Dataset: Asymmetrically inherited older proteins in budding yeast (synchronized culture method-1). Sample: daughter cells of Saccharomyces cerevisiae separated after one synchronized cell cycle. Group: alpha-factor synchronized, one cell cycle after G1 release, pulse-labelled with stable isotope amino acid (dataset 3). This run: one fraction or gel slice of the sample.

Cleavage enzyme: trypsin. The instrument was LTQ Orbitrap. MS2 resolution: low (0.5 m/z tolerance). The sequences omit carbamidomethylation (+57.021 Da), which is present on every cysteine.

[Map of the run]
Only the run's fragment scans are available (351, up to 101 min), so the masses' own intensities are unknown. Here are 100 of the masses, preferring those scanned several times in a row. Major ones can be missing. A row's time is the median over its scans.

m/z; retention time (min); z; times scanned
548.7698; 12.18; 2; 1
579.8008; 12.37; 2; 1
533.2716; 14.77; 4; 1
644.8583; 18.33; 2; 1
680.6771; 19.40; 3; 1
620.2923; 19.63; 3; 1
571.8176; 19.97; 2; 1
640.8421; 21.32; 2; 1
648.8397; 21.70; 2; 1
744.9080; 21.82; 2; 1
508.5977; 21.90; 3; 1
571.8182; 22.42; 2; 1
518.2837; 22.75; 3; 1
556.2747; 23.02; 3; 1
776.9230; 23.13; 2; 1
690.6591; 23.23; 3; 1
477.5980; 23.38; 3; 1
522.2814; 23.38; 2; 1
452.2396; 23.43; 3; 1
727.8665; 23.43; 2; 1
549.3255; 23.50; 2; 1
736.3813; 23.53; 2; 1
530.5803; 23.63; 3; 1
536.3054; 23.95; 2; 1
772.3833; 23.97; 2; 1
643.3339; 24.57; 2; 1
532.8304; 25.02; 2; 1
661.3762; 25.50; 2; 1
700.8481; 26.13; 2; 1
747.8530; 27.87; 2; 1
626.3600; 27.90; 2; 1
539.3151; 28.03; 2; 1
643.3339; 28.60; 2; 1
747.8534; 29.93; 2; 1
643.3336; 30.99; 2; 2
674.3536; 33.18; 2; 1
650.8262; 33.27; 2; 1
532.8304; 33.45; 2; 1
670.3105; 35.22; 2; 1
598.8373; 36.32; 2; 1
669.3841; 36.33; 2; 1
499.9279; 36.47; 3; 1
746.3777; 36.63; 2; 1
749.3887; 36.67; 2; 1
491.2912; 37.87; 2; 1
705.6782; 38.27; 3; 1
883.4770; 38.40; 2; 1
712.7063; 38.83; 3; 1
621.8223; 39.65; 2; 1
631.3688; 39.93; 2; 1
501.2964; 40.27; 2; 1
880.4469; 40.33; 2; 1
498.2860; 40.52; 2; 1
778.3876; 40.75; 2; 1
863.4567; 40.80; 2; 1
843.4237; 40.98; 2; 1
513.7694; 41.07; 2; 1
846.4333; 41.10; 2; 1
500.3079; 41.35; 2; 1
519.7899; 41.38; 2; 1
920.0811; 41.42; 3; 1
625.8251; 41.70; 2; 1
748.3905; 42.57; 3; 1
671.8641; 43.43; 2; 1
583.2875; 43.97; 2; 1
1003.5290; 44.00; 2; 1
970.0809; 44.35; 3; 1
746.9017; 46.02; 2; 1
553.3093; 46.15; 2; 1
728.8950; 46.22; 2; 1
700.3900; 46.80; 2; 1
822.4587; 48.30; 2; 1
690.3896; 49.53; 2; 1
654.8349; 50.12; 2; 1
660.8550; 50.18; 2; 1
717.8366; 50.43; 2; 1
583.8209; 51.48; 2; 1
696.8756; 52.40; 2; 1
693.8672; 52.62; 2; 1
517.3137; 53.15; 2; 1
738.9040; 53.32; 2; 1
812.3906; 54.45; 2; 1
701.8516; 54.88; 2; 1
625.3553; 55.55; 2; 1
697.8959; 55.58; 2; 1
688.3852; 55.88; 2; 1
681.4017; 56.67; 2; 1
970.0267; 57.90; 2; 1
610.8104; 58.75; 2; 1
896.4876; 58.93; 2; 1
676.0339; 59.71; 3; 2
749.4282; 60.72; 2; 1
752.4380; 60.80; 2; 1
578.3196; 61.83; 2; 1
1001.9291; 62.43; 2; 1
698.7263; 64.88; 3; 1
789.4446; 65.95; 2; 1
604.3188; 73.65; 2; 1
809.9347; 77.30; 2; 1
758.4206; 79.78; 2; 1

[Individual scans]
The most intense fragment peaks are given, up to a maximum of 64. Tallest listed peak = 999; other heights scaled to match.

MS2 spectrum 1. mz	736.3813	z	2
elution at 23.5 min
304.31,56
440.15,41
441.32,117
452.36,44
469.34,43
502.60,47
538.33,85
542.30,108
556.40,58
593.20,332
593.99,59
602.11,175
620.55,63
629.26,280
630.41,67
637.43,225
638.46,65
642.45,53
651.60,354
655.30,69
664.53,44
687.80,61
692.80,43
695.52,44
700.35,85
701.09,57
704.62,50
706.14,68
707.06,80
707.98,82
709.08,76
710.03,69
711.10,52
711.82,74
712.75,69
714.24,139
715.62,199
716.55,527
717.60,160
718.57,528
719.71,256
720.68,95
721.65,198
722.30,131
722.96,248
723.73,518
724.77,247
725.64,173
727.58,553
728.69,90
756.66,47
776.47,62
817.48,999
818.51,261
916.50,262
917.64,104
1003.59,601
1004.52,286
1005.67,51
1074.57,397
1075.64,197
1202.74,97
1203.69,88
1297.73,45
Fragment matches: [(304.31, "y2"), (441.32, "y3"), (452.36, "b5-NH3"), (469.34, "b5"), (538.33, "b6-H2O"), (542.30, "y4"), (556.40, "b6"), (602.11, "y11^2+"), (629.26, "y5"), (630.41, "y5 isotope"), (637.43, "b7-H2O"), (642.45, "y12-H2O^2+"), (651.60, "y12^2+"), (655.30, "b7"), (707.98, "y13^2+"), (716.55, "y6"), (717.60, "y6 isotope"), (727.58, "precursor-H2O^2+"), (817.48, "y7"), (818.51, "y7 isotope"), (916.50, "y8"), (917.64, "y8 isotope"), (1003.59, "y9"), (1004.52, "y9 isotope"), (1074.57, "y10"), (1075.64, "y10 isotope"), (1202.74, "y11"), (1203.69, "y11 isotope"), (1297.73, "b13")]
Peptide candidates:
1) GIVQASVTSSTHER [99%]

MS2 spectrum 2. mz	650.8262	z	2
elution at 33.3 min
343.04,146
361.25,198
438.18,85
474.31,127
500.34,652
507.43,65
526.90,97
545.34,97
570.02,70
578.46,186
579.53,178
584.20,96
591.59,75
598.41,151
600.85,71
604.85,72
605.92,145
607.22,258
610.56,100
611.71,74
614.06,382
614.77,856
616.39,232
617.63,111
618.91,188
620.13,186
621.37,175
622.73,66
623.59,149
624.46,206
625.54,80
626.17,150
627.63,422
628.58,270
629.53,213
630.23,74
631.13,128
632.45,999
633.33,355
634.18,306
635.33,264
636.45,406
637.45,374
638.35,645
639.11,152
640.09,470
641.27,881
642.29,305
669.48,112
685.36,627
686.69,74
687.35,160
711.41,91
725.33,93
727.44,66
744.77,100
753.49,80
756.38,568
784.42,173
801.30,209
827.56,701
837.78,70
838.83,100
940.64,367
Fragment matches: [(361.25, "b3"), (474.31, "b4"), (500.34, "y5"), (545.34, "b5"), (598.41, "b6-H2O"), (616.39, "b6"), (669.48, "b7-H2O"), (685.36, "y7"), (687.35, "b7"), (756.38, "y8"), (784.42, "b8-NH3"), (801.30, "b8"), (827.56, "y9"), (940.64, "y10")]
Peptide candidates:
1) CSIIAAANPNGGR [99%]

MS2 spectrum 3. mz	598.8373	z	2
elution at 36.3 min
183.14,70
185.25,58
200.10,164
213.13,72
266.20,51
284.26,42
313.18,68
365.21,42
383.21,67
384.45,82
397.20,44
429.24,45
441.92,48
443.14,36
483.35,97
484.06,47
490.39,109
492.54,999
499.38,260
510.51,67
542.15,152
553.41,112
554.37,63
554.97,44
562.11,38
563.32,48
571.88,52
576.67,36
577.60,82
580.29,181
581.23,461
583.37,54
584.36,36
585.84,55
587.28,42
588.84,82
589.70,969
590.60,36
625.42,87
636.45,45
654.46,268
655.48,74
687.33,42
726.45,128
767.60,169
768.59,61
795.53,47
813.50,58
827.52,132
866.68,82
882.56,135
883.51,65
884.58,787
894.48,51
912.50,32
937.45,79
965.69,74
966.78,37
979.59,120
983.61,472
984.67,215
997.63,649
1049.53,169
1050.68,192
Fragment matches: [(183.14, "b2-NH3"), (200.10, "b2"), (397.20, "y3"), (490.39, "y9-H2O^2+"), (499.38, "y9^2+"), (510.51, "y4"), (589.70, "precursor-H2O^2+"), (625.42, "y5"), (687.33, "b7"), (726.45, "y6"), (827.52, "y7"), (884.58, "y8"), (937.45, "b9"), (979.59, "y9-H2O"), (997.63, "y9"), (1050.68, "b10")]
Peptide candidates:
1) AQIGTTDLHIK [99%]

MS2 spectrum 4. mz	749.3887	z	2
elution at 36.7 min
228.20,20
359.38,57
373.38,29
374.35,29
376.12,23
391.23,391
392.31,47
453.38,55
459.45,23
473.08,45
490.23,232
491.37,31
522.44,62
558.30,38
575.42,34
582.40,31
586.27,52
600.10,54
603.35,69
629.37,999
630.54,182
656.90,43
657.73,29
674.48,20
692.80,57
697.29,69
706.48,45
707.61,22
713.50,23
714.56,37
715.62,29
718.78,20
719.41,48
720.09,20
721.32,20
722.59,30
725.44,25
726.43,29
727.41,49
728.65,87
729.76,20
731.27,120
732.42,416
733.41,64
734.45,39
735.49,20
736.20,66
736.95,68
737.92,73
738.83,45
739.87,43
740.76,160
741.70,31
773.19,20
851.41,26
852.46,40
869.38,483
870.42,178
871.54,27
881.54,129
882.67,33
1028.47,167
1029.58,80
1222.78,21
Fragment matches: [(453.38, "b6-NH3"), (629.37, "y5"), (630.54, "y5 isotope"), (656.90, "y11^2+"), (727.41, "y6-NH3"), (736.20, "b8-H2O"), (851.41, "b9-H2O"), (852.46, "b9-NH3"), (869.38, "b9"), (870.42, "b9 isotope"), (881.54, "y7"), (882.67, "y7 isotope"), (1028.47, "y8"), (1029.58, "y8 isotope")]
Peptide candidates:
1) GGAGNIFHDPHLTR[Label:13C(6)] [90%]

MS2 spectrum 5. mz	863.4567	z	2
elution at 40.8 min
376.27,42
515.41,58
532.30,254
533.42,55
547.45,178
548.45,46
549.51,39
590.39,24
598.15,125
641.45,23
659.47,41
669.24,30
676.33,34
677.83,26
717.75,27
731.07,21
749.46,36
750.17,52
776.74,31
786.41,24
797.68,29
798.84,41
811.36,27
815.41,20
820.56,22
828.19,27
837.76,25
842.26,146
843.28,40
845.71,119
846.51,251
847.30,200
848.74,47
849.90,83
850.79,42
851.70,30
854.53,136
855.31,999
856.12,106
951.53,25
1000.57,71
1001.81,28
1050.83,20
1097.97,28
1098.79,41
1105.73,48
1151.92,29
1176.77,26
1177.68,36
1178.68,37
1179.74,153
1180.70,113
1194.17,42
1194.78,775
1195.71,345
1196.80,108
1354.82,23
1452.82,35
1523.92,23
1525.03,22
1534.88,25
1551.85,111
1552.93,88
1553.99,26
Fragment matches: [(376.27, "b3"), (515.41, "b4-NH3"), (532.30, "b4"), (533.42, "b4 isotope"), (547.45, "y5"), (548.45, "y5 isotope"), (598.15, "y11^2+"), (659.47, "y6-NH3"), (749.46, "y13^2+"), (854.53, "precursor-H2O^2+"), (951.53, "b8"), (1000.57, "y9"), (1176.77, "y11-H2O"), (1177.68, "y11-NH3"), (1179.74, "b10"), (1180.70, "b10 isotope"), (1194.78, "y11"), (1195.71, "y11 isotope"), (1452.82, "b13"), (1523.92, "a14"), (1534.88, "b14-NH3"), (1551.85, "b14"), (1552.93, "b14 isotope")]
Peptide candidates:
1) NNFRPPPQVESSVVR [99%]

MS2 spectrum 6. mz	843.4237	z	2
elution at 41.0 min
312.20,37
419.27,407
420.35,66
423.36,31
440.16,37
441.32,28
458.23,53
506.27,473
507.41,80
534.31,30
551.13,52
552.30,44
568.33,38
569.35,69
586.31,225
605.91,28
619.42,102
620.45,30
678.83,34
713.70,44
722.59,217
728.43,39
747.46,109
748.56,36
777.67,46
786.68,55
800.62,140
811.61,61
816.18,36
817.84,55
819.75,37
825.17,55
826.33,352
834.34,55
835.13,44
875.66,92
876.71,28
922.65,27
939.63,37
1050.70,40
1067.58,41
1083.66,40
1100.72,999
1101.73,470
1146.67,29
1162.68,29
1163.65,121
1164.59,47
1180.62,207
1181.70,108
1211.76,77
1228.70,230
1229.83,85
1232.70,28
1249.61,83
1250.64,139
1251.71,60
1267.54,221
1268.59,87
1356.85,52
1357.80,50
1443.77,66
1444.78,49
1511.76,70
Fragment matches: [(312.20, "b3-H2O"), (419.27, "y3"), (420.35, "y3 isotope"), (440.16, "b4-H2O"), (458.23, "b4"), (506.27, "y4"), (507.41, "y4 isotope"), (568.33, "b5-H2O"), (569.35, "b5-NH3"), (586.31, "b5"), (619.42, "y5"), (620.45, "y5 isotope"), (722.59, "y12^2+"), (747.46, "y6"), (748.56, "y6 isotope"), (875.66, "y7"), (876.71, "y7 isotope"), (1067.58, "b9"), (1083.66, "y9-NH3"), (1100.72, "y9"), (1101.73, "y9 isotope"), (1162.68, "b10-H2O"), (1163.65, "b10-NH3"), (1164.59, "b10-NH3 isotope"), (1180.62, "b10"), (1181.70, "b10 isotope"), (1211.76, "y10-NH3"), (1228.70, "y10"), (1229.83, "y10 isotope"), (1249.61, "b11-H2O"), (1250.64, "b11-NH3"), (1251.71, "b11-NH3 isotope"), (1267.54, "b11"), (1268.59, "b11 isotope"), (1356.85, "y11"), (1357.80, "y11 isotope"), (1443.77, "y12"), (1444.78, "y12 isotope"), (1511.76, "b13")]
Peptide candidates:
1) NQSQQPQQQLSPFR [99%]

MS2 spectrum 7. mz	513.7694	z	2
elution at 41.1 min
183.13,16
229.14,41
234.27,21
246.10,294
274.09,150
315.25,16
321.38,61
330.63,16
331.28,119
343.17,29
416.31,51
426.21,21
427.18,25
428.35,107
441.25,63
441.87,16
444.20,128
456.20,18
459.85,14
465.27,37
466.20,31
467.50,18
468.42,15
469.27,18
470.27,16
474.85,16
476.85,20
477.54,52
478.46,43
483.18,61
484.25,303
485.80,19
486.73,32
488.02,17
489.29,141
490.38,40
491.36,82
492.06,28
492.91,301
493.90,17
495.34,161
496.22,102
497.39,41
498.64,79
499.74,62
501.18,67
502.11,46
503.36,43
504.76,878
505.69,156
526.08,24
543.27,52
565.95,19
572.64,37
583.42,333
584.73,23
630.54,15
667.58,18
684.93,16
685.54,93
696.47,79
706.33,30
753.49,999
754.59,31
Fragment matches: [(234.27, "y2"), (246.10, "a2"), (274.09, "b2"), (321.38, "y3"), (331.28, "b3"), (416.31, "a4"), (426.21, "b4-H2O"), (444.20, "b4"), (484.25, "y4"), (504.76, "precursor-H2O^2+"), (543.27, "b5"), (583.42, "y5"), (696.47, "y6"), (706.33, "b6"), (753.49, "y7"), (754.59, "y7 isotope")]
Peptide candidates:
1) CLGLVYSSK [99%]

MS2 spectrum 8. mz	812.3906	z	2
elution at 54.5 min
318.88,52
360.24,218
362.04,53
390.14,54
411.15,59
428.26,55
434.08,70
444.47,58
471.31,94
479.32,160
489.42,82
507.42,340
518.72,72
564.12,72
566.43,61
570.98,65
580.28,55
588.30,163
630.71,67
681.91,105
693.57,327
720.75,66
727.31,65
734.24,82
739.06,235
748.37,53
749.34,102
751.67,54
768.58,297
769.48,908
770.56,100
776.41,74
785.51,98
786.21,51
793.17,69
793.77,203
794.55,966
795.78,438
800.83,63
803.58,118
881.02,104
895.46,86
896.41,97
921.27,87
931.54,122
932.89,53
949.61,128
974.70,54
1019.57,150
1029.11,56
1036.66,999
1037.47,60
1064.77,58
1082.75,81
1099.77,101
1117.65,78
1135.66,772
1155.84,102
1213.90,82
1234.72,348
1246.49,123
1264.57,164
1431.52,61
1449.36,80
Fragment matches: [(360.24, "y4"), (390.14, "b4"), (471.31, "b5-H2O"), (489.42, "b5 or y5-H2O"), (507.42, "y5"), (588.30, "b6"), (681.91, "y13^2+"), (693.57, "y6"), (785.51, "b8-H2O"), (931.54, "b9"), (949.61, "y8"), (1019.57, "y9-NH3"), (1036.66, "y9"), (1037.47, "y9 isotope"), (1099.77, "b10-H2O"), (1135.66, "y10"), (1234.72, "y11"), (1264.57, "b11")]
Peptide candidates:
1) CTGAVVSQQWFGGAR [99%]

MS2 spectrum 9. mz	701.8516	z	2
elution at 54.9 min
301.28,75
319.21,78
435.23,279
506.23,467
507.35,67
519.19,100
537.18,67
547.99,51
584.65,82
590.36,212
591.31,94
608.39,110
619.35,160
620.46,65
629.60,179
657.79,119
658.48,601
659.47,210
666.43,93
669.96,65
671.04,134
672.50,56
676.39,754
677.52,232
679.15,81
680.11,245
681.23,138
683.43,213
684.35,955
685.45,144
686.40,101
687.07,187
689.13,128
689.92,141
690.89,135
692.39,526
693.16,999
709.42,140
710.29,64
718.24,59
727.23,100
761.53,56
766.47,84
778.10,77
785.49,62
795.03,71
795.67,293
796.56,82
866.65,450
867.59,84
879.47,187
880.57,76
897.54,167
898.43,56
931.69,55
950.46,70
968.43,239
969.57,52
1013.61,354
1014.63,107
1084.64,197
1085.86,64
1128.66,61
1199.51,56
Fragment matches: [(301.28, "b3-H2O"), (319.21, "b3"), (519.19, "b5-H2O"), (537.18, "b5"), (590.36, "b6-H2O"), (591.31, "b6-H2O isotope"), (608.39, "b6"), (693.16, "precursor-H2O^2+"), (795.67, "y8"), (796.56, "y8 isotope"), (866.65, "y9"), (867.59, "y9 isotope"), (1013.61, "y10"), (1014.63, "y10 isotope"), (1084.64, "y11")]
Peptide candidates:
1) CGTAFALGIACAGK[Label:13C(6)] [55%]
2) other [45%]

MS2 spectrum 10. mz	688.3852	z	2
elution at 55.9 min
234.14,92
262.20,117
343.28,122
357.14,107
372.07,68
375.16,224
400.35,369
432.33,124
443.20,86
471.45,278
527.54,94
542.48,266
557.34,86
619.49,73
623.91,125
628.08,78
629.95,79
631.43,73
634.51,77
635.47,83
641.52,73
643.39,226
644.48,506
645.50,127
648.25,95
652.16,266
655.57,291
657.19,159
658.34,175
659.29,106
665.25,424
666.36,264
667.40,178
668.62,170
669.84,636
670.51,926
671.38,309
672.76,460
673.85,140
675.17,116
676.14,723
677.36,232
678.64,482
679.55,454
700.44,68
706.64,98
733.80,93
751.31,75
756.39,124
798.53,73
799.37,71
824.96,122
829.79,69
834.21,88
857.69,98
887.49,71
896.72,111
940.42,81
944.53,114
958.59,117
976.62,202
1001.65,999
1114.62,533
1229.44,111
Fragment matches: [(234.14, "a2"), (262.20, "b2"), (343.28, "y3"), (357.14, "b3-H2O"), (375.16, "b3"), (400.35, "y4"), (432.33, "b4"), (471.45, "y5"), (542.48, "y6"), (631.43, "y13^2+"), (655.57, "y7"), (756.39, "y8"), (857.69, "y9"), (887.49, "b9-H2O"), (944.53, "y10"), (958.59, "b10-H2O"), (976.62, "b10"), (1001.65, "y11"), (1114.62, "y12")]
Peptide candidates:
1) NFLGSTTLAAGPVK [99%]

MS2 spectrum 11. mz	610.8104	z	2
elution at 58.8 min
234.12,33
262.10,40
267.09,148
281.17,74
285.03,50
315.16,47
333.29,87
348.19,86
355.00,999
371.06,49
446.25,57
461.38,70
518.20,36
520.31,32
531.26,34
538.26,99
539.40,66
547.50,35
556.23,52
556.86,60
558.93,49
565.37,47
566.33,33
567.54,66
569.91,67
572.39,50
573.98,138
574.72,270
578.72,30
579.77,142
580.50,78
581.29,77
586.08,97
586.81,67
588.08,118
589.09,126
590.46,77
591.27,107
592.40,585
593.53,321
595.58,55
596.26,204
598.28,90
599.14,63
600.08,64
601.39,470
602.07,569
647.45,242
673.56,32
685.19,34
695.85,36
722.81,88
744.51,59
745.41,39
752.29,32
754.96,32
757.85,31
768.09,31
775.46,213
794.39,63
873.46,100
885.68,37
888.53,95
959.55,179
Fragment matches: [(262.10, "b2"), (315.16, "b3-H2O"), (333.29, "b3"), (348.19, "y3"), (446.25, "b4"), (461.38, "y4"), (556.23, "b5-H2O"), (602.07, "precursor-H2O^2+"), (647.45, "y5"), (775.46, "y6"), (873.46, "b7"), (888.53, "y7"), (959.55, "y8")]
Peptide candidates:
1) CTALQWLNSK [99%]

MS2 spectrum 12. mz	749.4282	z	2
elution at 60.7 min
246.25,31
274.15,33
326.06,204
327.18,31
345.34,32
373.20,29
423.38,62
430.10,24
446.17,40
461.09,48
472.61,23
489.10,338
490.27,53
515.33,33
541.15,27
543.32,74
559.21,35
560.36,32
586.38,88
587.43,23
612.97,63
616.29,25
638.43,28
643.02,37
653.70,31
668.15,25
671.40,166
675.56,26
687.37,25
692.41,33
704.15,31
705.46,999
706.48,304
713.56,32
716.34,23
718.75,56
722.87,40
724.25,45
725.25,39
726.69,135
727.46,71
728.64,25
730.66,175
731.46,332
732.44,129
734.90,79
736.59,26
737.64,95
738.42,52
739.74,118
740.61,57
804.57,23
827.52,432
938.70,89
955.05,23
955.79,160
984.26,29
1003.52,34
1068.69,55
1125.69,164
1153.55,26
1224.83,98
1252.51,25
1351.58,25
Fragment matches: [(274.15, "b2"), (373.20, "b3"), (515.33, "a5"), (543.32, "b5"), (612.97, "y12^2+"), (671.40, "b6"), (713.56, "y7-NH3"), (730.66, "y7"), (827.52, "y8"), (955.79, "y9"), (1068.69, "y10"), (1125.69, "y11"), (1153.55, "b11"), (1224.83, "y12")]
Peptide candidates:
1) CIVGLQPNGTIVVK [99%]

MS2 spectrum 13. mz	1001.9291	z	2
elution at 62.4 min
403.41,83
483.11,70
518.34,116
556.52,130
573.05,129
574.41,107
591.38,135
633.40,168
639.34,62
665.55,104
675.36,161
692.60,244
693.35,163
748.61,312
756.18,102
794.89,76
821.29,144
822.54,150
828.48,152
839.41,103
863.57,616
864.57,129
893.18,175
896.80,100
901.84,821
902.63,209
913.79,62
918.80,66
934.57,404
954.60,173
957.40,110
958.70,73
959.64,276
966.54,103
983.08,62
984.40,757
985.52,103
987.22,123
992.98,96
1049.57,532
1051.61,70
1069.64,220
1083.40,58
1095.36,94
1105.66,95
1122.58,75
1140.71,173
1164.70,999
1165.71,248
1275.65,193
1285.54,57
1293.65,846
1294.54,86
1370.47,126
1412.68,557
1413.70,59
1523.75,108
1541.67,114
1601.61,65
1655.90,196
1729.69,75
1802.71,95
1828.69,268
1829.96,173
Fragment matches: [(574.41, "b5-NH3"), (591.38, "b5"), (639.34, "y5"), (828.48, "y14^2+"), (901.84, "y15^2+"), (992.98, "precursor-H2O^2+"), (1412.68, "y12"), (1413.70, "y12 isotope"), (1541.67, "y13"), (1655.90, "y14"), (1802.71, "y15")]
Peptide candidates:
1) TVFNELEDDADDDDEVR[Label:13C(6)] [50%]
2) other [50%]

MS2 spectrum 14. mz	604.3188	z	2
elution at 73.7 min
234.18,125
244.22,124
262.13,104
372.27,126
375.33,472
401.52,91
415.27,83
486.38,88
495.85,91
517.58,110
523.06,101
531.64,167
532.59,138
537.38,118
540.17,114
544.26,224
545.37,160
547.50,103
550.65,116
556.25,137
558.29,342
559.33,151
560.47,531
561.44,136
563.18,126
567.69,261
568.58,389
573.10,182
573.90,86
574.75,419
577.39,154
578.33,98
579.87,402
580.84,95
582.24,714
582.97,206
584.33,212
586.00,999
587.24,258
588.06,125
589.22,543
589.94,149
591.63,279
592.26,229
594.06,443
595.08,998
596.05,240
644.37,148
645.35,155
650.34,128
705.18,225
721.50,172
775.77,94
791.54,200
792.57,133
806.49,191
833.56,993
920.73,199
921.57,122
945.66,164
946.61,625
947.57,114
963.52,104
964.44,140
Fragment matches: [(234.18, "a2"), (244.22, "y2 or b2-H2O"), (262.13, "b2"), (372.27, "y3"), (375.33, "b3"), (415.27, "b4-NH3"), (486.38, "b5-NH3"), (547.50, "y9^2+"), (558.29, "y4"), (559.33, "y4 isotope"), (595.08, "precursor-H2O^2+"), (650.34, "b6"), (833.56, "y7"), (946.61, "y8"), (964.44, "b8")]
Peptide candidates:
1) NFIGAFWQPK [99%]

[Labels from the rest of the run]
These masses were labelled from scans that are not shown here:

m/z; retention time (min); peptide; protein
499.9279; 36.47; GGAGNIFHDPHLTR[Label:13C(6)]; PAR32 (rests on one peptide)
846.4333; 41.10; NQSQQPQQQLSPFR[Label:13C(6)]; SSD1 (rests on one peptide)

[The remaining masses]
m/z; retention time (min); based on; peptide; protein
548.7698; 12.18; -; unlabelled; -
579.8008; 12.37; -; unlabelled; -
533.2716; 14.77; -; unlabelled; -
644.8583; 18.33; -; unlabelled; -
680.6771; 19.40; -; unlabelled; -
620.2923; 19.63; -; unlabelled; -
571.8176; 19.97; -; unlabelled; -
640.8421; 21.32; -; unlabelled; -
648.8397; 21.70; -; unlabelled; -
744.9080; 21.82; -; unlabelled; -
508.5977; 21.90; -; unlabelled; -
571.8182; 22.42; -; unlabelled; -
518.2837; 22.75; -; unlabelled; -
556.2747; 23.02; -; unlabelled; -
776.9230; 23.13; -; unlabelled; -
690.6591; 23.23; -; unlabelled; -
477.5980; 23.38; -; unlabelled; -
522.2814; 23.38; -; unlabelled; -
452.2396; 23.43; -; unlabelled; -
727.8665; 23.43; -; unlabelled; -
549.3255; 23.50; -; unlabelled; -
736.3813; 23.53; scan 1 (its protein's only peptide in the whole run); GIVQASVTSSTHER; RET1 (rests on one peptide)
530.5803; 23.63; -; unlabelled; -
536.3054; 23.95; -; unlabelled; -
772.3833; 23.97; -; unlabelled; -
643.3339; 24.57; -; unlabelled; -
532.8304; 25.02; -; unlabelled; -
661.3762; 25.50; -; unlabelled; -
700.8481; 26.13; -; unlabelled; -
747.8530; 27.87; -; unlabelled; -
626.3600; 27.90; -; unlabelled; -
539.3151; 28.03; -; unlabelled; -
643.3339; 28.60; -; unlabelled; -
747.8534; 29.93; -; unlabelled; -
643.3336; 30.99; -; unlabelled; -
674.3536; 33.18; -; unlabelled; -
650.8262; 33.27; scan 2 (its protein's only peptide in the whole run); CSIIAAANPNGGR; MCM2 (rests on one peptide)
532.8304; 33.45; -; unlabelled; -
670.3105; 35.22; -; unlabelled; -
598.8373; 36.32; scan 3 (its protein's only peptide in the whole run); AQIGTTDLHIK; LCB2 (rests on one peptide)
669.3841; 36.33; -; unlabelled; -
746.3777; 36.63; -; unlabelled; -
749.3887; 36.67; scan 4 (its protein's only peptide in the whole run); GGAGNIFHDPHLTR[Label:13C(6)]; PAR32 (rests on one peptide)
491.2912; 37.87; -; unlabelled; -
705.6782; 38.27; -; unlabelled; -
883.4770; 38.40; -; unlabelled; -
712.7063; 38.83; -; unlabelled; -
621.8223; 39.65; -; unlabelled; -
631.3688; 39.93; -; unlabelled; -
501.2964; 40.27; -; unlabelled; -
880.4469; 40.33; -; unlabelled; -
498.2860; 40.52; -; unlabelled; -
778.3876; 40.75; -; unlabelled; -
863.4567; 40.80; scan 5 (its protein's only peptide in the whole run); NNFRPPPQVESSVVR; DIM1 (rests on one peptide)
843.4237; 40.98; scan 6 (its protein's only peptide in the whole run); NQSQQPQQQLSPFR; SSD1 (rests on one peptide)
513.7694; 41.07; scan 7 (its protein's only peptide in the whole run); CLGLVYSSK; HIS4 (rests on one peptide)
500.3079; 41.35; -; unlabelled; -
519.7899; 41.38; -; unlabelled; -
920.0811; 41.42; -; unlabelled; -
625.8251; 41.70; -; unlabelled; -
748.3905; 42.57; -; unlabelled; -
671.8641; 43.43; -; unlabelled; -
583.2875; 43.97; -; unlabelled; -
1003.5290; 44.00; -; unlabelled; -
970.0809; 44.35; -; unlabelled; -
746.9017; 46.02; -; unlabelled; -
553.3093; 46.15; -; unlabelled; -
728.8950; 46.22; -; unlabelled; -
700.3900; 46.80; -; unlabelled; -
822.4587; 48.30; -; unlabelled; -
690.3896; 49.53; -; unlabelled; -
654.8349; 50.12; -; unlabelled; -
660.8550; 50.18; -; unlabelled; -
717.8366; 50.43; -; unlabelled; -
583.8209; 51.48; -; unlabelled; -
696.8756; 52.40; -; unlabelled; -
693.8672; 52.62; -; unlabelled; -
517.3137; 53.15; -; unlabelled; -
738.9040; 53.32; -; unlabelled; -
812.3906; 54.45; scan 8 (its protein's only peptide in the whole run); CTGAVVSQQWFGGAR; PUT2 (rests on one peptide)
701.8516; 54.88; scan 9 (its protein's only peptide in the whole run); CGTAFALGIACAGK[Label:13C(6)] (uncertain); RPN2, if the peptide is right (rests on one peptide)
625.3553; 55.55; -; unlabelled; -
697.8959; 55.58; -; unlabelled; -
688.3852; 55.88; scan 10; NFLGSTTLAAGPVK; ALO1
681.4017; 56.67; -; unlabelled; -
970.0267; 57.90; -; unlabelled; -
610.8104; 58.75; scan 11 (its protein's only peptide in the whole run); CTALQWLNSK; LAP2 (rests on one peptide)
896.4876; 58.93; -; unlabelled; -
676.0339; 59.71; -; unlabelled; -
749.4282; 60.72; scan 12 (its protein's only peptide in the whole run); CIVGLQPNGTIVVK; TAE1 (rests on one peptide)
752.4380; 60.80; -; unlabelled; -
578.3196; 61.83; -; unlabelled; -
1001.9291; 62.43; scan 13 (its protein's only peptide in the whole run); TVFNELEDDADDDDEVR[Label:13C(6)] (only a guess); PIB2, if the peptide is right (rests on one peptide)
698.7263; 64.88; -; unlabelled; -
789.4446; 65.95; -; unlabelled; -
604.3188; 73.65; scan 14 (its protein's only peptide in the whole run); NFIGAFWQPK; ARO1 (rests on one peptide)
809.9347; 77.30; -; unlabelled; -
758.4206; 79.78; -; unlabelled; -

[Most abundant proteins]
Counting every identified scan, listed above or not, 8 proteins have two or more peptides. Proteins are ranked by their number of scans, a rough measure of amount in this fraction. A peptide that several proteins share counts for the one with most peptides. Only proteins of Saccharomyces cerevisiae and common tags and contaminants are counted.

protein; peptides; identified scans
Enolase 2 (ENO2, P00925); 2; 5
Glyceraldehyde-3-phosphate dehydrogenase 3 (TDH3, P00359); 3; 3
Phosphoglycerate kinase (PGK1, P00560); 3; 3
NADPH dehydrogenase 2 (OYE2, Q03558); 2; 3
Large ribosomal subunit protein uL1A (RPL1A, P0CX43); 2; 3
ATP-dependent RNA helicase DBP5 (DBP5, P20449); 2; 3
Fatty acid synthase subunit beta (FAS1, P07149); 2; 3
D-arabinono-1,4-lactone oxidase (ALO1, P54783); 2; 2